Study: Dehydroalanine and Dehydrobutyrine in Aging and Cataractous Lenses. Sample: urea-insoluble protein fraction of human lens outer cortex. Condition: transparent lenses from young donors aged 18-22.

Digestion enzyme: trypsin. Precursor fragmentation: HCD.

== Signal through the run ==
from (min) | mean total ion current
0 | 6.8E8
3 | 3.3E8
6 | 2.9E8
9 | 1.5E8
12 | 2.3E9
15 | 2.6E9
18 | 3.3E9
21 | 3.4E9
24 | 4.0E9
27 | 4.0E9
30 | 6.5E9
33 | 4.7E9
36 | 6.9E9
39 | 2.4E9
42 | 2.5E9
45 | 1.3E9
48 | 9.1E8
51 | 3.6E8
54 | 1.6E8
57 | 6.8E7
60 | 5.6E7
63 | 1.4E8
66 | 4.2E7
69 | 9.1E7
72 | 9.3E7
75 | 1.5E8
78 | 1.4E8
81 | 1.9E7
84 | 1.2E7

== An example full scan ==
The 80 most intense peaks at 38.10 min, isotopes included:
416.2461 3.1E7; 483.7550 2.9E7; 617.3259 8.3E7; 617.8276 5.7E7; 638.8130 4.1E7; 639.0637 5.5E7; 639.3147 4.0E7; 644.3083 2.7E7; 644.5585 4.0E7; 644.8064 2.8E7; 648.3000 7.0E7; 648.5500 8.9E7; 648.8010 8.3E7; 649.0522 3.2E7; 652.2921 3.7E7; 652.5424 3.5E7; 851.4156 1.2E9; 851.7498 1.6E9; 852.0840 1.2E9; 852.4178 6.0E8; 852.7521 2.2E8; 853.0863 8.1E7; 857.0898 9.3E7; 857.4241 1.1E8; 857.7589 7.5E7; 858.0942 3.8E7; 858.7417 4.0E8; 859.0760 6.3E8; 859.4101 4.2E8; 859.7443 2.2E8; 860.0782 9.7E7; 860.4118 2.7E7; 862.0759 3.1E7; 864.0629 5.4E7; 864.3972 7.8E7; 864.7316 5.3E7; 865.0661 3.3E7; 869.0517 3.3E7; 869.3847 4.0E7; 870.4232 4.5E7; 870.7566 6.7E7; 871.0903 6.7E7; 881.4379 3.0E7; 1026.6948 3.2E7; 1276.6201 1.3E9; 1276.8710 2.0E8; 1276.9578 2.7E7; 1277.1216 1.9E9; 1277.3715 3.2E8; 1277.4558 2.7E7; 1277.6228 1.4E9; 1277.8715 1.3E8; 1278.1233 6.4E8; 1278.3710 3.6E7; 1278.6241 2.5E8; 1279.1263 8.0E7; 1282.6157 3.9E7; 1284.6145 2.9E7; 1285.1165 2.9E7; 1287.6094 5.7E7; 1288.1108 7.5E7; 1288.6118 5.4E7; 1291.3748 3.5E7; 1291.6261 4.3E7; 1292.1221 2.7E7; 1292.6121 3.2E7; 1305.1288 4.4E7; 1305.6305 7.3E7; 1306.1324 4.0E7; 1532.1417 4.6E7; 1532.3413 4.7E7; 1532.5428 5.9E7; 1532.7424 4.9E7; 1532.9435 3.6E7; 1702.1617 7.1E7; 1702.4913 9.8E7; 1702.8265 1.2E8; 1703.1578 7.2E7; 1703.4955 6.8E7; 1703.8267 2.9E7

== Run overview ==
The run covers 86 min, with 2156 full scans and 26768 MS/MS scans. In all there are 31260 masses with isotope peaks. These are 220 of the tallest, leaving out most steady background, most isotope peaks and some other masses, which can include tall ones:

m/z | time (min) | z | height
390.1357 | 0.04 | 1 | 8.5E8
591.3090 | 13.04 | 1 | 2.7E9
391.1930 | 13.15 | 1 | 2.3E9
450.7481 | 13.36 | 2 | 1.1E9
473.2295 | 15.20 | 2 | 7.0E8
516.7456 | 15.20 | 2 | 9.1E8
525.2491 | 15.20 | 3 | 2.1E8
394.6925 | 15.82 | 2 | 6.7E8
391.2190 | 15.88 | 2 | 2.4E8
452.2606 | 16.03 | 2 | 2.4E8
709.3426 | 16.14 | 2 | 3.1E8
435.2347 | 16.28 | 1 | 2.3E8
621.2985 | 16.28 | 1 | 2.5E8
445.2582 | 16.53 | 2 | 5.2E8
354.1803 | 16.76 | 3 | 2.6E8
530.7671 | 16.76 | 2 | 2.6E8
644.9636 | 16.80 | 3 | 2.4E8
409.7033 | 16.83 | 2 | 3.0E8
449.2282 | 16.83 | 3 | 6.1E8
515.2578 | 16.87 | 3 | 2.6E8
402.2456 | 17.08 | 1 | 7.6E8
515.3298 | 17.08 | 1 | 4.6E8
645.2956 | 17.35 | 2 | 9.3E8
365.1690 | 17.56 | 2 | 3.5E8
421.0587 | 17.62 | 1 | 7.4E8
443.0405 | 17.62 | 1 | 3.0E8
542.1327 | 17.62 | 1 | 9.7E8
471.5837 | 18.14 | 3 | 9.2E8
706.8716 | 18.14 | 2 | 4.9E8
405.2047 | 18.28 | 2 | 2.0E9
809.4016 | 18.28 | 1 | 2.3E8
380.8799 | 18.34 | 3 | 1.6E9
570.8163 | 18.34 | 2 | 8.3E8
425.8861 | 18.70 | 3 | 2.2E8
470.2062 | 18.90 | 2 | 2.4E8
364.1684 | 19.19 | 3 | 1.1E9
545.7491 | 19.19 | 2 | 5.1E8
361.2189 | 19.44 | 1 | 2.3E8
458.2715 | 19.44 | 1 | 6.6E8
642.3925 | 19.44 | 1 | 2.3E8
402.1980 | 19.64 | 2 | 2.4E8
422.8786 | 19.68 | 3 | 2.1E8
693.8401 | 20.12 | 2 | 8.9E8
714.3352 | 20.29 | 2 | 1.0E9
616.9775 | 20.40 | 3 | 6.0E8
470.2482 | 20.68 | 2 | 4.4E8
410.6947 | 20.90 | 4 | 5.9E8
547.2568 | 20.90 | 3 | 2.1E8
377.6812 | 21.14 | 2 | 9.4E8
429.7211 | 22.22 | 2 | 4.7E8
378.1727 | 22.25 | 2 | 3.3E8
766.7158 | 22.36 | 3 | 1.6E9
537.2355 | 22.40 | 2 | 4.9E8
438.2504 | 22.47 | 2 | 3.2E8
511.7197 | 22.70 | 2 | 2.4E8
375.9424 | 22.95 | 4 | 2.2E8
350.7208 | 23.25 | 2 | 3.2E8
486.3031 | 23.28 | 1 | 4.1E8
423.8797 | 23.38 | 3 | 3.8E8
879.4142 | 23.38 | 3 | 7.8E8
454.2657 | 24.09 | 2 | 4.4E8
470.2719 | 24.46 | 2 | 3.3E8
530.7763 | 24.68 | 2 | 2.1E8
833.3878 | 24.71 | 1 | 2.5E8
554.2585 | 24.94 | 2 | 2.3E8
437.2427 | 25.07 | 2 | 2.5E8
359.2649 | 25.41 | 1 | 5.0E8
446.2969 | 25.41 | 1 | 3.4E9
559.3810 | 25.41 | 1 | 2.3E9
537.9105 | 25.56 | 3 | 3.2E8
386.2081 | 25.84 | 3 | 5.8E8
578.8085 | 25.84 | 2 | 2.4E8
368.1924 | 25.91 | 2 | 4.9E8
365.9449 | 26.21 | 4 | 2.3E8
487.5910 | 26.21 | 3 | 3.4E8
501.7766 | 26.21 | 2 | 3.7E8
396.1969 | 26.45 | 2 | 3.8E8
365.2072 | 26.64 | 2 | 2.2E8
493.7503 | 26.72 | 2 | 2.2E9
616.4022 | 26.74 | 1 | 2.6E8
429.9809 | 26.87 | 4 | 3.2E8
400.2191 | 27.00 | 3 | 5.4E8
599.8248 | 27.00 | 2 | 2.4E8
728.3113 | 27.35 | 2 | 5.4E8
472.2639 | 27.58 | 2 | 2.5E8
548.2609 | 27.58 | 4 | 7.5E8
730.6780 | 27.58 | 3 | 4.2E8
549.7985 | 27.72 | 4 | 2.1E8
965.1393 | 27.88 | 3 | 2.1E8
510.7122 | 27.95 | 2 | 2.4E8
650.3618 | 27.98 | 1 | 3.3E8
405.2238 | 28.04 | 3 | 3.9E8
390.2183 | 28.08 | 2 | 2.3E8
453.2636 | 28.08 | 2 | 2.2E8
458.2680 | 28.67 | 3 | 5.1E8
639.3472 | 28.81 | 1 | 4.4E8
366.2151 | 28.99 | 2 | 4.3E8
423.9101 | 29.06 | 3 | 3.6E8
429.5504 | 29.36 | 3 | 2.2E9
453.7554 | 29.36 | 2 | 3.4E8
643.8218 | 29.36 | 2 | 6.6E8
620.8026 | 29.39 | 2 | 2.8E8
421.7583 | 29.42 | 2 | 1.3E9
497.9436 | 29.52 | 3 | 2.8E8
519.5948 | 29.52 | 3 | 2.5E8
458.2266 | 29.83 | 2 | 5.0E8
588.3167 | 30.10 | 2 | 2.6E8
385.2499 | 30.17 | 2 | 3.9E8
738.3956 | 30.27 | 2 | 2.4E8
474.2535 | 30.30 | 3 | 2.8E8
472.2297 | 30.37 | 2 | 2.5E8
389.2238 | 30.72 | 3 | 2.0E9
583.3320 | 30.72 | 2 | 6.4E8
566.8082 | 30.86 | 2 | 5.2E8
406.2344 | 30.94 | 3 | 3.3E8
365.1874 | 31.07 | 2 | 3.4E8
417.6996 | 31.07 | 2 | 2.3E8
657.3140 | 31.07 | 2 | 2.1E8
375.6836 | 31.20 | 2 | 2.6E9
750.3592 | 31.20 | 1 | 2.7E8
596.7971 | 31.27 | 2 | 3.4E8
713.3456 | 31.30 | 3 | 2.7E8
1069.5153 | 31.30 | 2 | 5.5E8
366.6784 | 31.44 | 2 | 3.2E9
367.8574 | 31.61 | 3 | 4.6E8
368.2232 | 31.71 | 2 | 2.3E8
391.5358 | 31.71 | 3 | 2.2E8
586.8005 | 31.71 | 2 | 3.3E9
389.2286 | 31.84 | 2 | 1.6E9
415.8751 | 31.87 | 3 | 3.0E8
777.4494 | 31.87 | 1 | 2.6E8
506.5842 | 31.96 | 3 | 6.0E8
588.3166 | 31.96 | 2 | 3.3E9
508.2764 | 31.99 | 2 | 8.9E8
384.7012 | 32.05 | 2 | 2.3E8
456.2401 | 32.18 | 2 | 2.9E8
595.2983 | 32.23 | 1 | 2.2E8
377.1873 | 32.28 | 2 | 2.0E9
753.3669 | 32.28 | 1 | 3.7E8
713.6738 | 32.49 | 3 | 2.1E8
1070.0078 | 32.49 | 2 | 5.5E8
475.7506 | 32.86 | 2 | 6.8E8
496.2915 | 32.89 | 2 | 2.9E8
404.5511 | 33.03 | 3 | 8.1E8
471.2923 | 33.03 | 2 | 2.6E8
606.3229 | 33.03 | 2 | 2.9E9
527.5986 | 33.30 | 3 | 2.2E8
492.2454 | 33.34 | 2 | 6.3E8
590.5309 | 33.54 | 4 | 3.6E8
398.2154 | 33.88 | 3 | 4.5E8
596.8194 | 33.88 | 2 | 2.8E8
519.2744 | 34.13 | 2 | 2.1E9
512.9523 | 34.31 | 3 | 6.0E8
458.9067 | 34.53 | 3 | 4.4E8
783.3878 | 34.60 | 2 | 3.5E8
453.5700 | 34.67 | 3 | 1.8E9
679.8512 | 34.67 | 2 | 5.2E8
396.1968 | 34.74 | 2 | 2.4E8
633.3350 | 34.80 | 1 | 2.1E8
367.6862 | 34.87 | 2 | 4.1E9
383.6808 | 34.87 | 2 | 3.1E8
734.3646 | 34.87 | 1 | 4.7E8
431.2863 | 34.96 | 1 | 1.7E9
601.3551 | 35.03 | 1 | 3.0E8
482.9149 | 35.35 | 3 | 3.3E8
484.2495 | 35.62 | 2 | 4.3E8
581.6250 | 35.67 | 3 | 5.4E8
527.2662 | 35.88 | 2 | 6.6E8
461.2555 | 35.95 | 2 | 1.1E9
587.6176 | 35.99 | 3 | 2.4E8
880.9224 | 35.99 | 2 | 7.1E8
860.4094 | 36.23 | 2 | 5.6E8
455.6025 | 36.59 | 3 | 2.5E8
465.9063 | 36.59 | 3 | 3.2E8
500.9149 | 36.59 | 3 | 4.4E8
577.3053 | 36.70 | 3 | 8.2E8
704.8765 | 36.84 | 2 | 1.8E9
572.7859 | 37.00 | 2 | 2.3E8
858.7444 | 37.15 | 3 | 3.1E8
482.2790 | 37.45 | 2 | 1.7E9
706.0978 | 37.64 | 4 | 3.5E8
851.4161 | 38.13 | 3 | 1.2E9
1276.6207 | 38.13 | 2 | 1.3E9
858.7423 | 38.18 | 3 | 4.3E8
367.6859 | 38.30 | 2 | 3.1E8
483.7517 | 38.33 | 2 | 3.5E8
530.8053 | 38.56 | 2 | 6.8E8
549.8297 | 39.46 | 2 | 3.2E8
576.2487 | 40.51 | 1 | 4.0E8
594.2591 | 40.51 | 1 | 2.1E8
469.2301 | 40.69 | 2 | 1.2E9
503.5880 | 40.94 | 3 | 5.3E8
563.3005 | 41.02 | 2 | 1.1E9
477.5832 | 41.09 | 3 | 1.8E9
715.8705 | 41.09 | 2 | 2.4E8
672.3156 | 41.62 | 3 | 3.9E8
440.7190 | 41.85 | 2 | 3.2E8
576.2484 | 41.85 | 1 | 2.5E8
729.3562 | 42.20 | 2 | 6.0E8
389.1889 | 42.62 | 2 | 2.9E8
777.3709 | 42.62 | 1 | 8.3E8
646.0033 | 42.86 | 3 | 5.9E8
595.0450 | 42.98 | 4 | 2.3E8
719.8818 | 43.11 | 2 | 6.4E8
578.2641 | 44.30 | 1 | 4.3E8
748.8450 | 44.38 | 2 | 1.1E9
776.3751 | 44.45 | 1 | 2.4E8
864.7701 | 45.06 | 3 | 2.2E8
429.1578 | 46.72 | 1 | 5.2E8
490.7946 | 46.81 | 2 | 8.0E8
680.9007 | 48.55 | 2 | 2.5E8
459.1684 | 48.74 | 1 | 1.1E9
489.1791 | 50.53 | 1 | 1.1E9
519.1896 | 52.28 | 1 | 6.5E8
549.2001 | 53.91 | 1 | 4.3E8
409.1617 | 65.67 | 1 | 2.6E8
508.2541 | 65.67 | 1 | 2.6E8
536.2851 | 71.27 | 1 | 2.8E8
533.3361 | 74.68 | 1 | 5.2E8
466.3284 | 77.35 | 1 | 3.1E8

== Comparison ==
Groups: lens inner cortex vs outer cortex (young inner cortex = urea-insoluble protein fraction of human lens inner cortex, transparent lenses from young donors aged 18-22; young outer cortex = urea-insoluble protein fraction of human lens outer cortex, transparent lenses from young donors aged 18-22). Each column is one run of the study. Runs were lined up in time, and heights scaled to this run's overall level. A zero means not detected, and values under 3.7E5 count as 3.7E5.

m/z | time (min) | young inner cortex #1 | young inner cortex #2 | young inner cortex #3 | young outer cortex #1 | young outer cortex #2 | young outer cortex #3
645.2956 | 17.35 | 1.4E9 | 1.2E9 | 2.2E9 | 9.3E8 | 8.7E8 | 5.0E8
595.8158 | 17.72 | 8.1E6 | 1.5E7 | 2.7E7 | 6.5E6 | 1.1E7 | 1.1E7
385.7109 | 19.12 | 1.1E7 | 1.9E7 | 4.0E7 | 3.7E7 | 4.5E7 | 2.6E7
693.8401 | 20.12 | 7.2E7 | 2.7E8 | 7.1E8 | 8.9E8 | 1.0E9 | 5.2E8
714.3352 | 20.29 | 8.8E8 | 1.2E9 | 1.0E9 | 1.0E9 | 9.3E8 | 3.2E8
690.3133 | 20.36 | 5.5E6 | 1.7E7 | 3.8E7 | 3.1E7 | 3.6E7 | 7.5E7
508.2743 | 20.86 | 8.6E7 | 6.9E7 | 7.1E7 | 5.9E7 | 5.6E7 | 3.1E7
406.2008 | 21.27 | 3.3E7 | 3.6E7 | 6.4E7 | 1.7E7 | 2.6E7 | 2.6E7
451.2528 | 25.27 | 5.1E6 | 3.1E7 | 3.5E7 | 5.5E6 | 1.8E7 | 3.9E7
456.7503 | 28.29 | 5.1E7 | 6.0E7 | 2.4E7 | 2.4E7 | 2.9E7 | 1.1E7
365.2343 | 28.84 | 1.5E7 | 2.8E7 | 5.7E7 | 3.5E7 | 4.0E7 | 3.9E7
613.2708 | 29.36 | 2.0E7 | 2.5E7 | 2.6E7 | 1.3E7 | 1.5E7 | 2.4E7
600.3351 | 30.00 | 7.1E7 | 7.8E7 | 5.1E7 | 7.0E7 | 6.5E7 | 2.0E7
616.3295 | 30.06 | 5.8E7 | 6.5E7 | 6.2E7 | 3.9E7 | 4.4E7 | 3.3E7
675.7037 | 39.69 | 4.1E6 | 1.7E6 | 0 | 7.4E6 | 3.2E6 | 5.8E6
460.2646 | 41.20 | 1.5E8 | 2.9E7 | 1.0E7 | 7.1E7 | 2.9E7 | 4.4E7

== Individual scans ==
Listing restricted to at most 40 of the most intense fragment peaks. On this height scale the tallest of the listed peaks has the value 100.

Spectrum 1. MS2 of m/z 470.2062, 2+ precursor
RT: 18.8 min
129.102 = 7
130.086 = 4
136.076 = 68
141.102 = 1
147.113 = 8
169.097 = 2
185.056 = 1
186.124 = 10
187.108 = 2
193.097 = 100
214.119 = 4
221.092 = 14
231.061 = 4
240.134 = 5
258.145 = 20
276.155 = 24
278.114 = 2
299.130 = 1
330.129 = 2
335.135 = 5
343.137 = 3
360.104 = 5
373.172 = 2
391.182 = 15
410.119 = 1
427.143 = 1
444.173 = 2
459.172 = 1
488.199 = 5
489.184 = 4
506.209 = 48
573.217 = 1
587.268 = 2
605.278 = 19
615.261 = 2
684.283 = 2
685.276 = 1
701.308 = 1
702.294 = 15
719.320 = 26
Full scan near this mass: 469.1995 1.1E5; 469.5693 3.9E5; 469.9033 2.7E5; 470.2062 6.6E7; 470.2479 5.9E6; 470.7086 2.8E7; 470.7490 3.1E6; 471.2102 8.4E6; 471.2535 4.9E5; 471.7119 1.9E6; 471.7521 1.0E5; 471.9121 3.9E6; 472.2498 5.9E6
Ions assigned: y1 = 147.11; y2 = 276.16; y3 = 391.18; y4 = 506.21; y5 = 605.28; y6 = 719.32; b2 = 221.09; b3 = 335.14; y1-H2O = 129.10; y1-NH3 = 130.09; y2-H2O = 258.15; y3-H2O = 373.17; y4-H2O = 488.20; y4-NH3 = 489.18; y5-H2O = 587.27; y6-H2O = 701.31; y6-NH3 = 702.29; a2 = 193.10; internal NV-CO = 186.12; internal NV = 214.12; internal N[Deamidated]D = 231.06; internal YN = 278.11; internal VN[Deamidated]D = 330.13; internal N[Deamidated]DE = 360.10; internal NVN[Deamidated]D = 444.17; internal VN[Deamidated]DE = 459.17; imm Y = 136.08
Candidate: GYNVN[Deamidated]DEK
Estimated confidence: 99%
Competing matches: none in contention

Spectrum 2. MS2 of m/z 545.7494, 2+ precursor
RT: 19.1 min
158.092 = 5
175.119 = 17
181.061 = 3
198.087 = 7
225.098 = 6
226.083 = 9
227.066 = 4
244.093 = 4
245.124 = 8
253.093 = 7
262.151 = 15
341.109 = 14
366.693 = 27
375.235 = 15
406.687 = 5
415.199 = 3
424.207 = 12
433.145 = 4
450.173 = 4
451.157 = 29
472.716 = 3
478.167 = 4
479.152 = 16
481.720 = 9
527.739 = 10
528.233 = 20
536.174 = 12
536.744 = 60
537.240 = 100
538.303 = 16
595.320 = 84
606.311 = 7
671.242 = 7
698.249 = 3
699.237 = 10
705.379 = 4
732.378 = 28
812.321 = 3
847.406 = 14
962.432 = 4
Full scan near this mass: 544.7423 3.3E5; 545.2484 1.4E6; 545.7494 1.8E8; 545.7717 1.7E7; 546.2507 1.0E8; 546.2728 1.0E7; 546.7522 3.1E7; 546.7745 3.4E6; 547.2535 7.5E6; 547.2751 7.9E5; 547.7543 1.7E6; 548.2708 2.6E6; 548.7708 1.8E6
Ions assigned: y1 = 175.12; y2 = 262.15; y3 = 375.24; y4 = 538.30; y5 = 595.32; y6 = 732.38; y6++ = 366.69; y7 = 847.41; y7++ = 424.21; y8 = 962.43; y8++ = 481.72; b2 = 244.09; y1-NH3 = 158.09; y2-NH3 = 245.12; y7-H2O++ = 415.20; y8-H2O++ = 472.72; b2-H2O = 226.08; b2-NH3 = 227.07; b3-H2O = 341.11; b4-H2O = 478.17; b4-NH3 = 479.15; b5-NH3 = 536.17; b6-H2O = 698.25; b6-NH3 = 699.24; b7-NH3 = 812.32; prec-H2O++ = 536.74; prec-NH3++ = 537.24; internal DH-CO = 225.10; internal DH = 253.09
Candidate: QDDHGYISR
Estimated confidence: 99%
Competing matches: none in contention

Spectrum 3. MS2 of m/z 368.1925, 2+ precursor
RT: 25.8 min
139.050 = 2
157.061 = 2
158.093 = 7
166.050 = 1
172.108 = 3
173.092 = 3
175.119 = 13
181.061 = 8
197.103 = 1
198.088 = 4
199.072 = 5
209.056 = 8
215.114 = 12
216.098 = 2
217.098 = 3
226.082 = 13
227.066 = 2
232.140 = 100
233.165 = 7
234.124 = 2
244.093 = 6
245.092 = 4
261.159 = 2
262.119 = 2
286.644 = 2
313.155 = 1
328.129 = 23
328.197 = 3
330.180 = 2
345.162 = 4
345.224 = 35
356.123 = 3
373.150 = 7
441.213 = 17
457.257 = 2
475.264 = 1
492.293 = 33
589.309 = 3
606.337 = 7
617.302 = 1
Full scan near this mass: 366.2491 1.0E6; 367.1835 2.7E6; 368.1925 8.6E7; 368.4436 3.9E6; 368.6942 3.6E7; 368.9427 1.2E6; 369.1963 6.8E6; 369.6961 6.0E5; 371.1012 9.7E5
Ions assigned: y1 = 175.12; y2 = 232.14; y3 = 345.22; y4 = 492.29; b3 = 244.09; y1-NH3 = 158.09; y2-NH3 = 215.11; y3-NH3 = 328.20; y4-NH3 = 475.26; y5-H2O = 589.31; b3-H2O = 226.08; b4-H2O = 373.15; a3 = 216.10; internal FI-CO = 233.17; internal FI = 261.16
Candidate: GADFIGR
Estimated confidence: 95%
Competing matches: none in contention

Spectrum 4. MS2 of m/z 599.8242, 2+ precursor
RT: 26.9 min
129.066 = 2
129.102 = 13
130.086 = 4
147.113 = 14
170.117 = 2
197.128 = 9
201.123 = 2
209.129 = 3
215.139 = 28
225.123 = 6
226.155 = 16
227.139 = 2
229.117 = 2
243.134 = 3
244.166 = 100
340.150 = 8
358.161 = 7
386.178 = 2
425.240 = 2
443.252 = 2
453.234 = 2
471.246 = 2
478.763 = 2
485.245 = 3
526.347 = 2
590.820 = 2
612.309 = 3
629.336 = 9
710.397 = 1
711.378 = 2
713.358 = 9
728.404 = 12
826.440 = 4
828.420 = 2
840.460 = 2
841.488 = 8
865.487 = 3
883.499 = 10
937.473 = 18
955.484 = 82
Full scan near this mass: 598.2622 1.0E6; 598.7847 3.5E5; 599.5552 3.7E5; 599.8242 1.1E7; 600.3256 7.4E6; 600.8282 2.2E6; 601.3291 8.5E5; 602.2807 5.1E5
Ions assigned: y1 = 147.11; y2 = 244.17; y5 = 629.34; y6 = 728.40; y7 = 841.49; y8++ = 478.76; b2 = 243.13; b3 = 358.16; b4 = 471.25; b7 = 840.46; b8 = 955.48; y1-H2O = 129.10; y1-NH3 = 130.09; y2-H2O = 226.16; y2-NH3 = 227.14; y5-NH3 = 612.31; y6-H2O = 710.40; y6-NH3 = 711.38; b2-H2O = 225.12; b3-H2O = 340.15; b4-H2O = 453.23; b8-H2O = 937.47; a2 = 215.14; a4 = 443.25; prec-H2O++ = 590.82; internal ID-CO = 201.12; internal ID = 229.12; internal NRD = 386.18; internal VNRD = 485.25
Candidate: EIDLVNRDPK
Estimated confidence: 99%
Competing matches: none in contention

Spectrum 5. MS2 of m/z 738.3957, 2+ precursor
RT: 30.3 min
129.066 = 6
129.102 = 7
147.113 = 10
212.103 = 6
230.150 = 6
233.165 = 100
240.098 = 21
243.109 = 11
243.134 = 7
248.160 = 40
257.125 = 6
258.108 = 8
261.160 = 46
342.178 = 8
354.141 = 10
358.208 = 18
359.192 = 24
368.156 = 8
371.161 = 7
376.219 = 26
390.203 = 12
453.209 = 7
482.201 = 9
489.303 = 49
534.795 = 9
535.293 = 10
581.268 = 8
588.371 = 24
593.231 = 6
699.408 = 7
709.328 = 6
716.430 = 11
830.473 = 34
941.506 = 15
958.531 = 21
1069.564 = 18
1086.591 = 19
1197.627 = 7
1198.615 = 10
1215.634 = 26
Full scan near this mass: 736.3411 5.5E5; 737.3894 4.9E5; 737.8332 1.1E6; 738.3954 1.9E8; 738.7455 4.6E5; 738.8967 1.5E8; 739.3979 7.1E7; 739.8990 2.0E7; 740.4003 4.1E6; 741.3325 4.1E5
Ions assigned: y1 = 147.11; y2 = 248.16; y3 = 376.22; y4 = 489.30; y5 = 588.37; y6 = 716.43; y7 = 830.47; y8 = 958.53; y9 = 1086.59; y10 = 1215.63; b2 = 261.16; b3 = 390.20; y1-H2O = 129.10; y2-H2O = 230.15; y3-H2O = 358.21; y3-NH3 = 359.19; y6-NH3 = 699.41; y8-NH3 = 941.51; y9-NH3 = 1069.56; y9-H2O++ = 534.80; y10-H2O = 1197.63; y10-NH3 = 1198.62; a2 = 233.17; internal EQ-H2O = 240.10; internal QN = 243.11; internal LE = 243.13; internal QQ = 257.13; internal EQ = 258.11; internal NQV = 342.18; y9-H2O++ isotope = 535.29
Candidate: FLEQQNQVLQTK
Estimated confidence: 99%
Competing matches: none in contention

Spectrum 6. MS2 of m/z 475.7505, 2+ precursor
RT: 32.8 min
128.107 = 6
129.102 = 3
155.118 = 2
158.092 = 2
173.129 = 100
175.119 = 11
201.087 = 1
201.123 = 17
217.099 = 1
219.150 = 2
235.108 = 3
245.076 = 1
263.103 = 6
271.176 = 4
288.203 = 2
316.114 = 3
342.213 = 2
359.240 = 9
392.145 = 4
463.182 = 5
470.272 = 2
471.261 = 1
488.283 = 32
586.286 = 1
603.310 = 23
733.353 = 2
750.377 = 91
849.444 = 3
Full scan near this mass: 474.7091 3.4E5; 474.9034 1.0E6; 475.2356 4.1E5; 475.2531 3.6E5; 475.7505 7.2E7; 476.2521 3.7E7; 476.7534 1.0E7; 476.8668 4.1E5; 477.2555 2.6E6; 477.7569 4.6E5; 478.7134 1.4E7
Ions assigned: y1 = 175.12; y2 = 288.20; y3 = 359.24; y4 = 488.28; y5 = 603.31; y6 = 750.38; y7 = 849.44; b2 = 201.12; y1-NH3 = 158.09; y2-NH3 = 271.18; y3-NH3 = 342.21; y4-H2O = 470.27; y4-NH3 = 471.26; y5-NH3 = 586.29; y6-NH3 = 733.35; a2 = 173.13; internal EA = 201.09; internal FD-CO = 235.11; internal DE = 245.08; internal FD = 263.10; internal DEA = 316.11; internal FDE = 392.15; internal FDEA = 463.18
Candidate: TVFDEAIR
Estimated confidence: 99%
Competing matches: none in contention

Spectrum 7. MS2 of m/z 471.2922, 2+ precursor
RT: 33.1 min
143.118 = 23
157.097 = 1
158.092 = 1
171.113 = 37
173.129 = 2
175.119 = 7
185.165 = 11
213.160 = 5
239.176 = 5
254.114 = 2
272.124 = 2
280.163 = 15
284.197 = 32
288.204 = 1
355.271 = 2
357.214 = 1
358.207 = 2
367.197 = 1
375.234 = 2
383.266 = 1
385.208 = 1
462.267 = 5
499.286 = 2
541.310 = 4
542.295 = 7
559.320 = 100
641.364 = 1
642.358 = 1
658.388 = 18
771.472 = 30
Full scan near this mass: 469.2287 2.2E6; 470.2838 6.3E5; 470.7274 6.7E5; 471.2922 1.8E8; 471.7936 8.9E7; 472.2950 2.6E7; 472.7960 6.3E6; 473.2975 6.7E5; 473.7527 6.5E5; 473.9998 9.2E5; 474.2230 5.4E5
Ions assigned: y1 = 175.12; y2 = 288.20; y3 = 375.23; y4 = 462.27; y5 = 559.32; y5++ = 280.16; y6 = 658.39; y7 = 771.47; b2 = 171.11; b3 = 284.20; b4 = 383.27; y1-NH3 = 158.09; y3-NH3 = 358.21; y5-H2O = 541.31; y5-NH3 = 542.30; y6-NH3 = 641.36; a2 = 143.12; a4 = 355.27; internal VL-CO = 185.17; internal VL = 213.16; internal PSS-H2O = 254.11; internal PSS = 272.12; internal PSSL = 385.21
Candidate: AVLVPSSLR
Estimated confidence: 99%
Competing matches: none in contention

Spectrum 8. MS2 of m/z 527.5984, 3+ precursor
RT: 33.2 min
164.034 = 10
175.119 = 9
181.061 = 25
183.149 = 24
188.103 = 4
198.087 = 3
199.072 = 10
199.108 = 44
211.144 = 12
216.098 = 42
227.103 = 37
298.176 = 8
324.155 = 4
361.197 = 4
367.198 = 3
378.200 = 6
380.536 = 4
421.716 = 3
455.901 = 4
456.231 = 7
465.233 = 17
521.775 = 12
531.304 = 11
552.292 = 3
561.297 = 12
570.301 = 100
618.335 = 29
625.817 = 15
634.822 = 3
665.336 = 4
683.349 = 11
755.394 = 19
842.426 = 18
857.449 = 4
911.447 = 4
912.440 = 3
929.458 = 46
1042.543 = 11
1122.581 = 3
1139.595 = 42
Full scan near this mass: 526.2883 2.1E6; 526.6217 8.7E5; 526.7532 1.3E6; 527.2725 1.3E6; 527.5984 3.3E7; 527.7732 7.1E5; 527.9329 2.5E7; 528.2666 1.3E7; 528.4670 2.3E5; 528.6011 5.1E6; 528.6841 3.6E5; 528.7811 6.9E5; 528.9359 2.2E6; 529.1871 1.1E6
Ions assigned: y1 = 175.12; y2 = 361.20; y4 = 531.30; y5 = 618.34; y6 = 755.39; y6++ = 378.20; y7 = 842.43; y7++ = 421.72; y8 = 929.46; y8++ = 465.23; y9 = 1042.54; y9++ = 521.78; y10 = 1139.60; y10++ = 570.30; y11++ = 634.82; y12++ = 683.35; y12+++ = 455.90; b2 = 216.10; y8-H2O = 911.45; y8-NH3 = 912.44; y8-H2O++ = 456.23; y10-H2O++ = 561.30; y11-H2O++ = 625.82; b2-H2O = 198.09; b2-NH3 = 199.07; a2 = 188.10; internal PL-CO = 183.15; internal PE-CO = 199.11; internal PL = 211.14; internal PE = 227.10; internal PLS = 298.18; internal PEP = 324.16
Candidate: SQPEPLSSHSGLWR
Estimated confidence: 99%
Competing matches: none in contention

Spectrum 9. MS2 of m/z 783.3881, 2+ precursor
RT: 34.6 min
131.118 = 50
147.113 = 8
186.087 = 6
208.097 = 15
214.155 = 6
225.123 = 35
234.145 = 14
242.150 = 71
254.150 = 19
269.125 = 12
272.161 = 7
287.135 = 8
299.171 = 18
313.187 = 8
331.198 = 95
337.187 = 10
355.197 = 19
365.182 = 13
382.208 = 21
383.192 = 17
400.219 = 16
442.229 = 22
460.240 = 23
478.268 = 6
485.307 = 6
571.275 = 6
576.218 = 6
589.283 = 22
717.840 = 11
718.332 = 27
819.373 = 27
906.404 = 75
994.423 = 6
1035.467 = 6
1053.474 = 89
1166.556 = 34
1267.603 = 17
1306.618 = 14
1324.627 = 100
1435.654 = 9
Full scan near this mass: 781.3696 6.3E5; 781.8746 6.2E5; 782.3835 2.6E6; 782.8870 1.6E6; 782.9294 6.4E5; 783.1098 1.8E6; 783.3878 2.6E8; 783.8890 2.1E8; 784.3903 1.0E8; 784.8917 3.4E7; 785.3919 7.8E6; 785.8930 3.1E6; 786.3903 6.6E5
Ions assigned: y1 = 147.11; y2 = 234.15; y3 = 331.20; y4 = 460.24; y5 = 589.28; y6 = 718.33; y7 = 819.37; y8 = 906.40; y9 = 1053.47; y10 = 1166.56; y11 = 1267.60; y12 = 1324.63; b2 = 242.15; b3 = 299.17; b4 = 400.22; y3-H2O = 313.19; y4-H2O = 442.23; y5-H2O = 571.28; y9-H2O = 1035.47; y12-H2O = 1306.62; y13-NH3 = 1435.65; y13-H2O++ = 717.84; b2-NH3 = 225.12; b4-H2O = 382.21; b4-NH3 = 383.19; a2 = 214.16; internal QG = 186.09; internal GTL-H2O = 254.15; internal QGT-H2O = 269.13; internal GTL = 272.16; internal QGT = 287.14
Candidate: LQGTLFSTEEEPSK
Estimated confidence: 99%
Competing matches: none in contention

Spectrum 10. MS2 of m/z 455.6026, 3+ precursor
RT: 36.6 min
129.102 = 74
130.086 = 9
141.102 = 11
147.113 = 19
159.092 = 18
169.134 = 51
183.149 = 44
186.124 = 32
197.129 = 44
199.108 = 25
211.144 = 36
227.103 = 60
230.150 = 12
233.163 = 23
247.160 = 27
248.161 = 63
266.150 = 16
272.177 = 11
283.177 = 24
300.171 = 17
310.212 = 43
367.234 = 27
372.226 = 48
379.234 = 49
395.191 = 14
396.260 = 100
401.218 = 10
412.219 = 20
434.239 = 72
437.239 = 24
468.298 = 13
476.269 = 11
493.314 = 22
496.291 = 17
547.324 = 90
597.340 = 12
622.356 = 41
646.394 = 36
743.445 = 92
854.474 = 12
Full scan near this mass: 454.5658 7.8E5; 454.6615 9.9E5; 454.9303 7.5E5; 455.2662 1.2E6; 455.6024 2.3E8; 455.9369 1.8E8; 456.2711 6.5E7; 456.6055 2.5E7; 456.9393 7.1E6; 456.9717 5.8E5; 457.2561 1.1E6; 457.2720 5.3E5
Ions assigned: y1 = 147.11; y2 = 248.16; y3 = 434.24; y4 = 547.32; y5 = 646.39; y6 = 743.45; y6++ = 372.23; b2 = 186.12; b3 = 283.18; b4 = 396.26; b5 = 493.31; b5++ = 247.16; b6 = 622.36; y1-H2O = 129.10; y1-NH3 = 130.09; y2-H2O = 230.15; y7-H2O = 854.47; y8-H2O++ = 476.27; b3-NH3 = 266.15; b4-NH3 = 379.23; internal PV-CO = 169.13; internal PL-CO = 183.15; internal PV = 197.13; internal PE-CO = 199.11; internal PL = 211.14; internal PE = 227.10; internal LW-CO = 272.18; internal LW = 300.17; internal PVL = 310.21; internal LWT = 401.22; internal PLPE = 437.24; internal PVLW = 496.29; internal PVLWT = 597.34; imm W = 159.09
Candidate: GKPLPEPVLWTK
Estimated confidence: 99%
Competing matches: none in contention

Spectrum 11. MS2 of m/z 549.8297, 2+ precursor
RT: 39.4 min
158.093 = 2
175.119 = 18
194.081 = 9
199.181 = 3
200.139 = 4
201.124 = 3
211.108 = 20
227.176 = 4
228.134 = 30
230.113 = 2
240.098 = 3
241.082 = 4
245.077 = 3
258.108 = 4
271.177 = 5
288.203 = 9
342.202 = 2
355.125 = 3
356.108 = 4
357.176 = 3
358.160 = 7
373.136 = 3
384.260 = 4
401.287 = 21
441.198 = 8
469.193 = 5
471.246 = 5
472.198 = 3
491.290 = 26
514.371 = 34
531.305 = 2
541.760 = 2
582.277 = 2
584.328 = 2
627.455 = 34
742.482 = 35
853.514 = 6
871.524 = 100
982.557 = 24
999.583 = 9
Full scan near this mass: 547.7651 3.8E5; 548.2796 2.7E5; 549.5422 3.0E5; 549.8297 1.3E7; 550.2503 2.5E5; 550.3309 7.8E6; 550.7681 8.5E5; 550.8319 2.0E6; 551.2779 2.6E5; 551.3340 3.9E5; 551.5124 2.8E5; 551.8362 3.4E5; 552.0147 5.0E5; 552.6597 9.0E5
Ions assigned: y1 = 175.12; y2 = 288.20; y3 = 401.29; y4 = 514.37; y5 = 627.46; y6 = 742.48; y7 = 871.52; y8 = 999.58; b2 = 228.13; b3 = 357.18; y1-NH3 = 158.09; y2-NH3 = 271.18; y3-NH3 = 384.26; y7-H2O = 853.51; y8-NH3 = 982.56; y8-H2O++ = 491.29; b2-NH3 = 211.11; a2 = 200.14; internal II-CO = 199.18; internal II = 227.18; internal QE-CO = 230.11; internal QE-H2O = 240.10; internal ED = 245.08; internal QE = 258.11; internal DII = 342.20; internal QED-H2O = 355.13; internal EDI = 358.16; internal QED = 373.14; internal EDII = 471.25
Candidate: VQEDIILLR
Estimated confidence: 99%
Competing matches: none in contention

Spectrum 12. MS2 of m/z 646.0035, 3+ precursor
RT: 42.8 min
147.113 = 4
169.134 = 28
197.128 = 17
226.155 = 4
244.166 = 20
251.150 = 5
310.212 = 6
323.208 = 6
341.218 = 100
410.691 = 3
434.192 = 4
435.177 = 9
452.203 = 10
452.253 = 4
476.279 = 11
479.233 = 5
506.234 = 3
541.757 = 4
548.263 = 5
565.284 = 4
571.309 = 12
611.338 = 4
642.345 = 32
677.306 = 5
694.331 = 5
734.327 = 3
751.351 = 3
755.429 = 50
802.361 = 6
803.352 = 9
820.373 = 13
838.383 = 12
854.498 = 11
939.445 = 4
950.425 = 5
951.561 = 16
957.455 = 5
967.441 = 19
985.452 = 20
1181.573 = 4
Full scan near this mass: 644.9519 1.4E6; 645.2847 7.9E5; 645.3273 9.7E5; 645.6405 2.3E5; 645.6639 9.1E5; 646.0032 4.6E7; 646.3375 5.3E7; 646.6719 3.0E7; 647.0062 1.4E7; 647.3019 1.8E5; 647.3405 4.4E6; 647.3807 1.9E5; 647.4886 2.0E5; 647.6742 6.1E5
Ions assigned: y1 = 147.11; y2 = 244.17; y3 = 341.22; y5 = 571.31; y6 = 642.35; y7 = 755.43; y8 = 854.50; y9++ = 476.28; b3 = 452.20; b4 = 565.28; b5 = 694.33; b6 = 751.35; b7 = 838.38; b8 = 985.45; b9++ = 541.76; b10 = 1181.57; y2-H2O = 226.16; y3-H2O = 323.21; y4-H2O = 452.25; b3-H2O = 434.19; b3-NH3 = 435.18; b4-NH3 = 548.26; b5-NH3 = 677.31; b6-NH3 = 734.33; b7-H2O = 820.37; b7-H2O++ = 410.69; b8-H2O = 967.44; a8 = 957.46; internal PV-CO = 169.13; internal PV = 197.13; internal HL = 251.15; internal PVL = 310.21; internal PVLATE = 611.34
Candidate: QWHLEGSFPVLATEPPK
Estimated confidence: 99%
Competing matches: none in contention

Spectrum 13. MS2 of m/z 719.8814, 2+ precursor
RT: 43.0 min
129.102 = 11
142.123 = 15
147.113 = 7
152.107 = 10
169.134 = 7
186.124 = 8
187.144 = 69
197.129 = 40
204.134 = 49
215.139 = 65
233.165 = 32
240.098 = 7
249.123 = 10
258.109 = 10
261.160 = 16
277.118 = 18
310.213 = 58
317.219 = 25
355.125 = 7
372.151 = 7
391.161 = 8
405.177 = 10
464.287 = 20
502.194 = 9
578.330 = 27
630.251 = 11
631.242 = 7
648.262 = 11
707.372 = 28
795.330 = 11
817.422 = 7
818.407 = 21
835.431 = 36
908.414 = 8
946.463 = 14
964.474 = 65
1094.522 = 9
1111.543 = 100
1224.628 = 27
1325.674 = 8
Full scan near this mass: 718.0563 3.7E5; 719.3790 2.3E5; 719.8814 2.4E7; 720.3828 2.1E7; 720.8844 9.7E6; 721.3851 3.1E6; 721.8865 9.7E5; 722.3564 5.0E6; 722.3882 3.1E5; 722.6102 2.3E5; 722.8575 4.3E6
Ions assigned: y1 = 147.11; y2 = 204.13; y3 = 317.22; y4 = 464.29; y5 = 578.33; y6 = 707.37; y7 = 835.43; y8 = 964.47; y9 = 1111.54; y10 = 1224.63; y11 = 1325.67; b2 = 215.14; y1-H2O = 129.10; y2-H2O = 186.12; y7-H2O = 817.42; y7-NH3 = 818.41; y8-H2O = 946.46; y9-NH3 = 1094.52; b2-H2O = 197.13; b3-H2O = 310.21; a2 = 187.14; internal IF-CO = 233.17; internal EQ-H2O = 240.10; internal FE-CO = 249.12; internal EQ = 258.11; internal IF = 261.16; internal FE = 277.12; internal QEN = 372.15; internal ENF = 391.16; internal FEQ = 405.18
Candidate: LTIFEQENFLGK
Estimated confidence: 99%
Competing matches: none in contention

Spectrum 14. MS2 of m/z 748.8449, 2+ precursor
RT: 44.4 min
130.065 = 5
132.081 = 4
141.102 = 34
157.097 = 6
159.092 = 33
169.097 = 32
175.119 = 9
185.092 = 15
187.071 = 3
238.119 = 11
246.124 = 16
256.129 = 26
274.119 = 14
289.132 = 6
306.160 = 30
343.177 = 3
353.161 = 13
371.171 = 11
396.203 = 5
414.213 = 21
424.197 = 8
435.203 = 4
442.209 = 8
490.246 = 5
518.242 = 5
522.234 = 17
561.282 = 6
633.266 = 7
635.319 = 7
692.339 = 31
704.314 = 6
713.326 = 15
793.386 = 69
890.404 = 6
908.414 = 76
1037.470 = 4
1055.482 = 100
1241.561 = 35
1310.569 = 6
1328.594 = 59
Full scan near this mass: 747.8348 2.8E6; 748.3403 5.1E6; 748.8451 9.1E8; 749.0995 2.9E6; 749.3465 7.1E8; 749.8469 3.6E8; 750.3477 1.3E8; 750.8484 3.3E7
Ions assigned: y1 = 175.12; y2 = 306.16; y3 = 435.20; y4 = 522.23; y5 = 635.32; y6 = 692.34; y7 = 793.39; y8 = 908.41; y9 = 1055.48; y10 = 1241.56; y11 = 1328.59; y12++ = 713.33; b2 = 169.10; b3 = 256.13; b4 = 442.21; y2-NH3 = 289.13; y8-H2O = 890.40; y9-H2O = 1037.47; b3-H2O = 238.12; b4-H2O = 424.20; a2 = 141.10; a4 = 414.21; internal PS-CO = 157.10; internal PS = 185.09; internal SW-CO = 246.12; internal SW = 274.12; internal PSW-H2O = 353.16; internal PSW = 371.17; internal PSWF = 518.24; internal PSWFD = 633.27; imm W = 159.09
Candidate: APSWFDTGLSEMR
Estimated confidence: 99%
Competing matches: none in contention

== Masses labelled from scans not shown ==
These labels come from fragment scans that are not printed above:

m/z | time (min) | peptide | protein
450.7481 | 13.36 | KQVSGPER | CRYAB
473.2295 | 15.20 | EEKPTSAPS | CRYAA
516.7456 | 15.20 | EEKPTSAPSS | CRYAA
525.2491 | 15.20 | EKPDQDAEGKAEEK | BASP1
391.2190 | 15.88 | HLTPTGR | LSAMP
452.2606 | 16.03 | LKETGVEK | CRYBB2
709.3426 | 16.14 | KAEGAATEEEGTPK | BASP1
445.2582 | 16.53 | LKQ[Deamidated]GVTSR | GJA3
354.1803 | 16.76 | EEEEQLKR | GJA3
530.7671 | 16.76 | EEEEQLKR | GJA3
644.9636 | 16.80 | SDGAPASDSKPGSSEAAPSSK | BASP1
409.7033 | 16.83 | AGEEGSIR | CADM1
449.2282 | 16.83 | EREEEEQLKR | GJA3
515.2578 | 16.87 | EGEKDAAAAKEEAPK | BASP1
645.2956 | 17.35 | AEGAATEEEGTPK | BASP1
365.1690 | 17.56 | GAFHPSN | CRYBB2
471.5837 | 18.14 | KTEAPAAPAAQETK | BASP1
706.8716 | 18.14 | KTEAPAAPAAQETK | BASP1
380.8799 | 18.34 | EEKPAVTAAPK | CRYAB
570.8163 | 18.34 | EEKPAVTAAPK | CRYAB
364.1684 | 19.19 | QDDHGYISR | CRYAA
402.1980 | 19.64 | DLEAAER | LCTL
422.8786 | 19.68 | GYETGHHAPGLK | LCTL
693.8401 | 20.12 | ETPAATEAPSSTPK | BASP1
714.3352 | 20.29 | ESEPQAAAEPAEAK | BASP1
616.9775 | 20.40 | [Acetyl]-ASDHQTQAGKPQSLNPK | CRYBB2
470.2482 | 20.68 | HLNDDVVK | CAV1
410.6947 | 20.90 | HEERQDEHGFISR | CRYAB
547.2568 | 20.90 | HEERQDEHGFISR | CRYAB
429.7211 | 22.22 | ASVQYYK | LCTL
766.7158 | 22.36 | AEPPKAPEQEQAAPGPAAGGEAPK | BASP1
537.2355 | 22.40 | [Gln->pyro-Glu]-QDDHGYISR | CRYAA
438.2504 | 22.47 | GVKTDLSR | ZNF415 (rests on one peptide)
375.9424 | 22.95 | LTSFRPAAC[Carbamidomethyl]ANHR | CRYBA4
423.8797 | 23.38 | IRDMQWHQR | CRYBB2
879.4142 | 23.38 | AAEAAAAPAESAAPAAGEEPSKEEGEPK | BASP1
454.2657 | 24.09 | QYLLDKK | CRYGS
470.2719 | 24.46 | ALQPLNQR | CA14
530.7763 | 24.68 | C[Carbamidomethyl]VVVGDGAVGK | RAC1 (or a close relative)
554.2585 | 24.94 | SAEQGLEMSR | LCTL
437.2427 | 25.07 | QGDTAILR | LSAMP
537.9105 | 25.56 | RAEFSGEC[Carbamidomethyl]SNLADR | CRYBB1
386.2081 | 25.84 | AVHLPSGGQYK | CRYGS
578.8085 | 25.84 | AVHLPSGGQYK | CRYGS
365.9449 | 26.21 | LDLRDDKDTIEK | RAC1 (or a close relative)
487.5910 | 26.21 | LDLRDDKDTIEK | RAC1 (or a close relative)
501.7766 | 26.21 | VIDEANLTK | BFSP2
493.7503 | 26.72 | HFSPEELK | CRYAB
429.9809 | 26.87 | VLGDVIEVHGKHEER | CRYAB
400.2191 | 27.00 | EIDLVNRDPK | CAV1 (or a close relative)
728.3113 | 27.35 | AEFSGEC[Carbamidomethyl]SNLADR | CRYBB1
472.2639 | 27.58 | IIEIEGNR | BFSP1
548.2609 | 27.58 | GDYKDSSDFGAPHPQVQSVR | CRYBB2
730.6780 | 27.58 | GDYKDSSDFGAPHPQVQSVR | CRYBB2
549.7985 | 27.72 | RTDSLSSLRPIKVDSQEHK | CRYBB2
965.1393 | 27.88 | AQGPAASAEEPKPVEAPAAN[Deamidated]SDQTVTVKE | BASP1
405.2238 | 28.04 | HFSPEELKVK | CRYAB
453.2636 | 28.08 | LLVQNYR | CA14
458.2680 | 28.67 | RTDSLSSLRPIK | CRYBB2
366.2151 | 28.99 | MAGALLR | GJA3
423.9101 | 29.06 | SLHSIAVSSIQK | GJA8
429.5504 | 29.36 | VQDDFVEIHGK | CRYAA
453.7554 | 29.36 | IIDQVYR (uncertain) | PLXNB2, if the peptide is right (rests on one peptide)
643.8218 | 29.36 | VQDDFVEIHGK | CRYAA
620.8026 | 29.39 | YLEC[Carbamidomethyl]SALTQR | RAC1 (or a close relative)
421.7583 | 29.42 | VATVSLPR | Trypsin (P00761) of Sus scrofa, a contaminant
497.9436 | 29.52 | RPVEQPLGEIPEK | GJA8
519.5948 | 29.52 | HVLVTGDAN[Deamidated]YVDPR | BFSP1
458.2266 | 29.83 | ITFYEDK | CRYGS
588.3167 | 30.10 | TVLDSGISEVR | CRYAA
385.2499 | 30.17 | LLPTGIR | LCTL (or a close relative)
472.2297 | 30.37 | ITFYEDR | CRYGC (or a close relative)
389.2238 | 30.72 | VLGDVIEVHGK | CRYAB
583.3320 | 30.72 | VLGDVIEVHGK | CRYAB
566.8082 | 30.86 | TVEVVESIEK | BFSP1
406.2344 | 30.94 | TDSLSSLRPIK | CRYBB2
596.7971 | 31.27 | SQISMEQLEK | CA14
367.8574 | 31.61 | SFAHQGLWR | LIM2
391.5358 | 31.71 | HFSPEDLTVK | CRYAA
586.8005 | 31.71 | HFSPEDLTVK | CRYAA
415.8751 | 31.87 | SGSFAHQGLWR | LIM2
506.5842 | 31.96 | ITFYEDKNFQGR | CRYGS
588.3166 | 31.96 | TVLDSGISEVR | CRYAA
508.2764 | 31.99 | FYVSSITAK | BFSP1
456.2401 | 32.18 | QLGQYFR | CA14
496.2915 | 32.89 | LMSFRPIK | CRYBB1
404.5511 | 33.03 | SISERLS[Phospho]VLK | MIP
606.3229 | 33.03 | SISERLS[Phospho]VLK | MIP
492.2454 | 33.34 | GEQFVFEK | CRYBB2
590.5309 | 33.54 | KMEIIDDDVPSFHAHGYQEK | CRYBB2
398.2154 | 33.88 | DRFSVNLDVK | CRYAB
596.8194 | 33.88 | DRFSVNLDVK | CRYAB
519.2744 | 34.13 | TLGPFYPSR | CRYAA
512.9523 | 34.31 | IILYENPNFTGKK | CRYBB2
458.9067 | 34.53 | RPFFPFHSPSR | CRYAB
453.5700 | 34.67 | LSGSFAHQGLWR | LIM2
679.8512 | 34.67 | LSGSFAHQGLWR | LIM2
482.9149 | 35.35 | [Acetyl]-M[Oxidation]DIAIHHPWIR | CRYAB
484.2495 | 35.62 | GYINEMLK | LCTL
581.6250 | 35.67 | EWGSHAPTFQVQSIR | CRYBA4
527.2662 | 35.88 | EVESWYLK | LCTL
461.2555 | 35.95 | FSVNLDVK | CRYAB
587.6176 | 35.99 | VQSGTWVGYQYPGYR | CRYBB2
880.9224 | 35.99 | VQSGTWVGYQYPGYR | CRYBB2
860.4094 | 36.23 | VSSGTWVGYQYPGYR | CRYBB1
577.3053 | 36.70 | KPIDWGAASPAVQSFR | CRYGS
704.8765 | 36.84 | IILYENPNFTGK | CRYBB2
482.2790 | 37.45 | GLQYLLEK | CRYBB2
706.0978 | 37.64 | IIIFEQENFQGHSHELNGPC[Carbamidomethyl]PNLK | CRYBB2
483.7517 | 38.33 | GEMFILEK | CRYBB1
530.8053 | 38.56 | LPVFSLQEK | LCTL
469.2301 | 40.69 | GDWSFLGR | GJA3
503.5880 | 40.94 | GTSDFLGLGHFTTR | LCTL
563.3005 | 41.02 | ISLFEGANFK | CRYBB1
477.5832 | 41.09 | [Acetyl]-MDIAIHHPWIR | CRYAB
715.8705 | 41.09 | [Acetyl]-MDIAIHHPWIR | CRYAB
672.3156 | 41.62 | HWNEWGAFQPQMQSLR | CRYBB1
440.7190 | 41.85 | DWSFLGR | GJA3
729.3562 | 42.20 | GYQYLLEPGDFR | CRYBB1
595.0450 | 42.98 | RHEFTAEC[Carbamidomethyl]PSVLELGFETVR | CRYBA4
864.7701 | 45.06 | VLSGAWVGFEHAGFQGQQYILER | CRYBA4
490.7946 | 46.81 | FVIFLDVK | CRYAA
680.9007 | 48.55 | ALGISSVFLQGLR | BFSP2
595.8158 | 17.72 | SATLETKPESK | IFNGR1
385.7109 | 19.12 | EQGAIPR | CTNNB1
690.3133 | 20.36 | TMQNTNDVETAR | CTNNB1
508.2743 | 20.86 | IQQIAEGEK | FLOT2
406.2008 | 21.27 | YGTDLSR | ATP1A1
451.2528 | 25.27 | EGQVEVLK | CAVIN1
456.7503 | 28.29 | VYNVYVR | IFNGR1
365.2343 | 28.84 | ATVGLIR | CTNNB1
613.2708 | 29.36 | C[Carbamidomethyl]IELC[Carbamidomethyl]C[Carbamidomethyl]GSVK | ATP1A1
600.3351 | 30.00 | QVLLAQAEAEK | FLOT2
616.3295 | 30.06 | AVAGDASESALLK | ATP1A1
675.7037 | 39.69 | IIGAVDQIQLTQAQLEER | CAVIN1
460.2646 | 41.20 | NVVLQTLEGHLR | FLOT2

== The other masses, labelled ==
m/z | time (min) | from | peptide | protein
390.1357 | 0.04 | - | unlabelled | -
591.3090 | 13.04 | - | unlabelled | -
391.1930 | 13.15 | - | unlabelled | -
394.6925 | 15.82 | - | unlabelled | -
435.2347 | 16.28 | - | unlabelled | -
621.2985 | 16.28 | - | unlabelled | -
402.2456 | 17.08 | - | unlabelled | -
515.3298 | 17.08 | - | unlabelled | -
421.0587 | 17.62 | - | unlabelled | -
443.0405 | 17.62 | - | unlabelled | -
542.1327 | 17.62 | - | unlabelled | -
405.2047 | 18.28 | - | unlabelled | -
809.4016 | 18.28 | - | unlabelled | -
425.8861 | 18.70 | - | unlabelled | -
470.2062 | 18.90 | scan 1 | GYNVN[Deamidated]DEK | BASP1
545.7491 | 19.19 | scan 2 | QDDHGYISR | CRYAA
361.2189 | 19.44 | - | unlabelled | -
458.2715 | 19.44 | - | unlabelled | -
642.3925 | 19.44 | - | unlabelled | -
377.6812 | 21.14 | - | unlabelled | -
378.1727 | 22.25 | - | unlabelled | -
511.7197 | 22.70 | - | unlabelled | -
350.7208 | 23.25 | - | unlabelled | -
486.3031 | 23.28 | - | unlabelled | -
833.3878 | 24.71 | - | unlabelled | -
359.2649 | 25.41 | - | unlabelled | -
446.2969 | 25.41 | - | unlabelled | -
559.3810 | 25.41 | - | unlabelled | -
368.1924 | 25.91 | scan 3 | GADFIGR | ADGRL2
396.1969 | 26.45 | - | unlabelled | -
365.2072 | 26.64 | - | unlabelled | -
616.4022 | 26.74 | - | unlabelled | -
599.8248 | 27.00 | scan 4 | EIDLVNRDPK | CAV1 (or a close relative)
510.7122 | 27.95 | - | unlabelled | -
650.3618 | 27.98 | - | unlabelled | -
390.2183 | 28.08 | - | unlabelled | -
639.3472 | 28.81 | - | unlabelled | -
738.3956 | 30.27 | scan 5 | FLEQQNQVLQTK | KRT1 (or a close relative), a contaminant
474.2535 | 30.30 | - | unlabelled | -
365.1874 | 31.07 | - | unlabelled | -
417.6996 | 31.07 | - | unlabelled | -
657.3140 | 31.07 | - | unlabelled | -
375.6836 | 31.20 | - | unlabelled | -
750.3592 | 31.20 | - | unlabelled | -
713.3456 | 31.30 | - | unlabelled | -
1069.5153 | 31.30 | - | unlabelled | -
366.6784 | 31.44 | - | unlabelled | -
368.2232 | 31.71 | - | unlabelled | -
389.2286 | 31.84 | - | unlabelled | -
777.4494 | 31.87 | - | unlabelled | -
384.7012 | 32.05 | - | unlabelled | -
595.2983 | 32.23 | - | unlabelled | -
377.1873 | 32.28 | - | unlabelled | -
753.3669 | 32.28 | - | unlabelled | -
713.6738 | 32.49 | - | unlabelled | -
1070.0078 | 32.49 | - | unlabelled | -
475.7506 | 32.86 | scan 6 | TVFDEAIR | RAC1 (or a close relative)
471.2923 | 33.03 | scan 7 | AVLVPSSLR | CERK
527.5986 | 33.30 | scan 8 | SQPEPLSSHSGLWR | TMEM114
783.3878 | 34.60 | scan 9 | LQGTLFSTEEEPSK | CA14
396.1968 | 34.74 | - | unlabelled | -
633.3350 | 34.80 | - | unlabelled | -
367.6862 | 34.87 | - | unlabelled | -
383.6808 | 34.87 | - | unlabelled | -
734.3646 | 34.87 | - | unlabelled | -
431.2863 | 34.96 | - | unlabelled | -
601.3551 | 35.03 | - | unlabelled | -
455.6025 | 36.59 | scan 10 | GKPLPEPVLWTK | CADM2
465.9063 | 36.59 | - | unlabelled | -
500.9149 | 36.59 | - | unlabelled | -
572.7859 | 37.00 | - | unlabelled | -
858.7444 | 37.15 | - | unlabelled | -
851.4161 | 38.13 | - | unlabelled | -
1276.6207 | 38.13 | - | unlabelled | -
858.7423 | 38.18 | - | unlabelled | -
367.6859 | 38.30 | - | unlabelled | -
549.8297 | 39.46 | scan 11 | VQEDIILLR | LCTL
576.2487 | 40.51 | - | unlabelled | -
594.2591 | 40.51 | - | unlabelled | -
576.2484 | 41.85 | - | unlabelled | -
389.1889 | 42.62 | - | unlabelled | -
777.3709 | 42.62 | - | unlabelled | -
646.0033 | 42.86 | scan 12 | QWHLEGSFPVLATEPPK | CRYBB1
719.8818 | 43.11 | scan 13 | LTIFEQENFLGK | CRYBA4
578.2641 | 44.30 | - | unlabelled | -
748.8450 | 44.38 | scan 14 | APSWFDTGLSEMR | CRYAB
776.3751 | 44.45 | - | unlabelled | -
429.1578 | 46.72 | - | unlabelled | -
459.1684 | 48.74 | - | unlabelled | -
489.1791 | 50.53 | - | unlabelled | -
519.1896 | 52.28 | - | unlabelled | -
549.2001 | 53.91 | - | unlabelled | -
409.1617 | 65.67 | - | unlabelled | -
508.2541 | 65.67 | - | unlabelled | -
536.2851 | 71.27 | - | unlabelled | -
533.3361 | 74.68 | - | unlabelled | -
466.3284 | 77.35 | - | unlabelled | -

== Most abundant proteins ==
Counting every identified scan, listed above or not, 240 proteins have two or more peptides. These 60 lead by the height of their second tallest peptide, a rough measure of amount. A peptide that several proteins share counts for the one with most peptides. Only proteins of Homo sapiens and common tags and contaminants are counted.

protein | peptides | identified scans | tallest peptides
Alpha-crystallin A chain (CRYAA, P02489) | 45 | 503 | 3.3E9 3.3E9 2.2E9
Alpha-crystallin B chain (CRYAB, P02511) | 53 | 699 | 2.2E9 2.0E9 1.8E9
Beta-crystallin B2 (CRYBB2, P43320) | 45 | 261 | 1.8E9 1.7E9 7.5E8
Beta-crystallin B1 (CRYBB1, P53674) | 43 | 264 | 1.2E9 1.1E9 6.0E8
Brain acid soluble protein 1 (BASP1, P80723) | 66 | 479 | 1.6E9 1.0E9 9.3E8
Lactase-like protein (LCTL, Q6UWM7) | 52 | 204 | 6.8E8 6.6E8 5.3E8
Gap junction alpha-3 protein (GJA3, Q9Y6H8) | 20 | 75 | 1.2E9 6.1E8 5.2E8
Gamma-crystallin S (CRYGS, P22914) | 21 | 111 | 8.2E8 6.0E8 5.8E8
Beta-crystallin A3 (CRYBA1, P05813) | 24 | 146 | 8.5E8 5.9E8 2.0E8
Beta-crystallin A4 (CRYBA4, P53673) | 22 | 138 | 6.4E8 5.4E8 2.3E8
Filensin (BFSP1, Q12934) | 55 | 188 | 8.9E8 5.2E8 2.5E8
Lens fiber membrane intrinsic protein (LIM2, P55344) | 12 | 63 | 1.8E9 4.6E8 3.0E8
Caveolin-1 (CAV1, Q03135) | 9 | 35 | 5.4E8 4.4E8 1.3E8
Carbonic anhydrase 14 (CA14, Q9ULX7) | 20 | 58 | 3.5E8 3.4E8 3.3E8
Ras-related C3 botulinum toxin substrate 1 (RAC1, P63000) | 12 | 53 | 6.8E8 3.4E8 2.9E8
Lens fiber major intrinsic protein (MIP, P30301) | 9 | 49 | 2.9E9 3.0E8 1.3E8
Gap junction alpha-8 protein (GJA8, P48165) | 34 | 102 | 3.6E8 2.8E8 1.9E8
Phakinin (BFSP2, Q13515) | 37 | 111 | 3.7E8 2.5E8 1.6E8
Limbic system-associated membrane protein (LSAMP, Q13449) | 22 | 67 | 2.5E8 2.4E8 1.4E8
Keratin, type II cytoskeletal 1 (KRT1, P04264), a common contaminant | 47 | 119 | 2.4E8 2.1E8 1.9E8
Cell adhesion molecule 2 (CADM2, Q8N3J6) | 23 | 89 | 2.5E8 1.7E8 1.1E8
Protein 4.1 (EPB41, P11171) | 28 | 76 | 1.8E8 1.6E8 1.3E8
Keratin, type I cytoskeletal 9 (KRT9, P35527), a common contaminant | 28 | 69 | 1.7E8 1.3E8 8.8E7
Keratin, type I cytoskeletal 10 (KRT10, P13645), a common contaminant | 31 | 65 | 1.8E8 1.3E8 6.4E7
Actin, cytoplasmic 2 (ACTG1, P63261) | 22 | 59 | 1.2E8 1.2E8 1.2E8
Transmembrane protein 114 (TMEM114, B3SHH9) | 6 | 15 | 2.2E8 1.2E8 1.9E7
Aldehyde dehydrogenase 1A1 (ALDH1A1, P00352) | 39 | 89 | 2.0E8 1.1E8 9.8E7
Gamma-crystallin C (CRYGC, P07315) | 13 | 42 | 2.5E8 1.1E8 7.9E7
Aquaporin-5 (AQP5, P55064) | 4 | 17 | 1.5E8 1.1E8 4.7E7
Glyceraldehyde-3-phosphate dehydrogenase (GAPDH, P04406) | 20 | 58 | 1.3E8 1.0E8 1.0E8
Ceramide kinase (CERK, Q8TCT0) | 22 | 63 | 2.6E8 9.9E7 6.6E7
Ras-related protein Rab-6A (RAB6A, P20340) | 15 | 39 | 1.0E8 9.6E7 7.9E7
Neuronal cell adhesion molecule (NRCAM, Q92823) | 40 | 84 | 1.6E8 8.8E7 6.8E7
Transforming protein RhoA (RHOA, P61586) | 15 | 31 | 9.4E7 8.7E7 5.7E7
Ras-related protein Rab-1A (RAB1A, P62820) | 15 | 27 | 1.5E8 8.5E7 5.0E7
Spectrin beta chain, non-erythrocytic 1 (SPTBN1, Q01082) | 111 | 176 | 8.8E7 8.4E7 6.0E7
Cadherin-2 (CDH2, P19022) | 19 | 44 | 8.3E7 8.2E7 5.6E7
Trypsin (P00761, Sus scrofa), a common contaminant | 3 | 18 | 1.3E9 8.2E7 1.3E7
Band 4.1-like protein 2 (EPB41L2, O43491) | 36 | 69 | 1.0E8 8.1E7 7.9E7
Ras-related protein Rab-7a (RAB7A, P51149) | 16 | 35 | 9.1E7 7.6E7 5.6E7
Solute carrier family 2, facilitated glucose transporter member 1 (SLC2A1, P11166) | 8 | 17 | 9.6E7 7.3E7 3.9E7
Flotillin-2 (FLOT2, Q14254) | 28 | 50 | 7.1E7 7.0E7 6.4E7
Junctional adhesion molecule C (JAM3, Q9BX67) | 9 | 18 | 1.4E8 7.0E7 4.2E7
Phospholipid hydroperoxide glutathione peroxidase GPX4 (GPX4, P36969) | 13 | 20 | 6.7E7 6.0E7 5.2E7
Carbonic anhydrase 4 (CA4, P22748) | 12 | 30 | 1.1E8 5.8E7 4.9E7
Peroxiredoxin-6 (PRDX6, P30041) | 16 | 35 | 7.6E7 5.7E7 5.2E7
Flotillin-1 (FLOT1, O75955) | 26 | 46 | 6.2E7 5.6E7 5.6E7
Sodium/potassium-transporting ATPase subunit alpha-1 (ATP1A1, P05023) | 36 | 51 | 6.4E7 5.2E7 3.9E7
Catenin beta-1 (CTNNB1, P35222) | 28 | 50 | 6.5E7 5.1E7 3.8E7
Histone H4 (H4C1, P62805) | 6 | 11 | 8.9E7 5.0E7 4.2E7
Ras-related protein Rab-11B (RAB11B, Q15907) | 14 | 27 | 6.9E7 4.9E7 3.9E7
NADH-cytochrome b5 reductase 3 (CYB5R3, P00387) | 21 | 54 | 1.2E8 4.8E7 4.3E7
Vimentin (VIM, P08670) | 20 | 22 | 4.9E7 4.8E7 1.4E7
Ras-related protein Rab-10 (RAB10, P61026) | 10 | 15 | 8.0E7 4.8E7 3.7E7
Galectin-1 (LGALS1, P09382) | 9 | 17 | 5.1E7 4.6E7 3.6E7
Paralemmin-1 (PALM, O75781) | 28 | 47 | 7.4E7 4.4E7 3.1E7
Fructose-bisphosphate aldolase A (ALDOA, P04075) | 18 | 27 | 7.9E7 4.3E7 4.0E7
Ras-related protein Ral-A (RALA, P11233) | 6 | 12 | 4.6E7 4.3E7 2.6E7
Sorbitol dehydrogenase (SORD, Q00796) | 22 | 46 | 7.1E7 4.1E7 4.0E7
Gamma-crystallin D (CRYGD, P07320) | 9 | 18 | 1.7E8 4.1E7 3.0E7

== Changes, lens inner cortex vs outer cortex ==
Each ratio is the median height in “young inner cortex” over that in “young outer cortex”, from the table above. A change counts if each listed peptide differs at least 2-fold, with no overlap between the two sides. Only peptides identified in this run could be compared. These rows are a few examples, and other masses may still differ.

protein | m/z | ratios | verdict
Interferon gamma receptor 1 (IFNGR1, P15260) | 456.7503, 595.8158 | 2.1, 1.4 | no clear difference
Sodium/potassium-transporting ATPase subunit alpha-1 (ATP1A1, P05023) | 616.3295, 406.2008, 613.2708 | 1.6, 1.4, 1.7 | no clear difference
Flotillin-2 (FLOT2, Q14254) | 460.2646, 600.3351, 508.2743 | 0.66, 1.1, 1.3 | no clear difference
Brain acid soluble protein 1 (BASP1, P80723) | 714.3352, 645.2956, 693.8401 | 1.1, 1.6, 0.3 | no clear difference
Caveolae-associated protein 1 (CAVIN1, Q6NZI2) | 675.7037, 451.2528 | 0.29, 1.7 | no clear difference
Catenin beta-1 (CTNNB1, P35222) | 385.7109, 365.2343, 690.3133 | 0.51, 0.72, 0.47 | no clear difference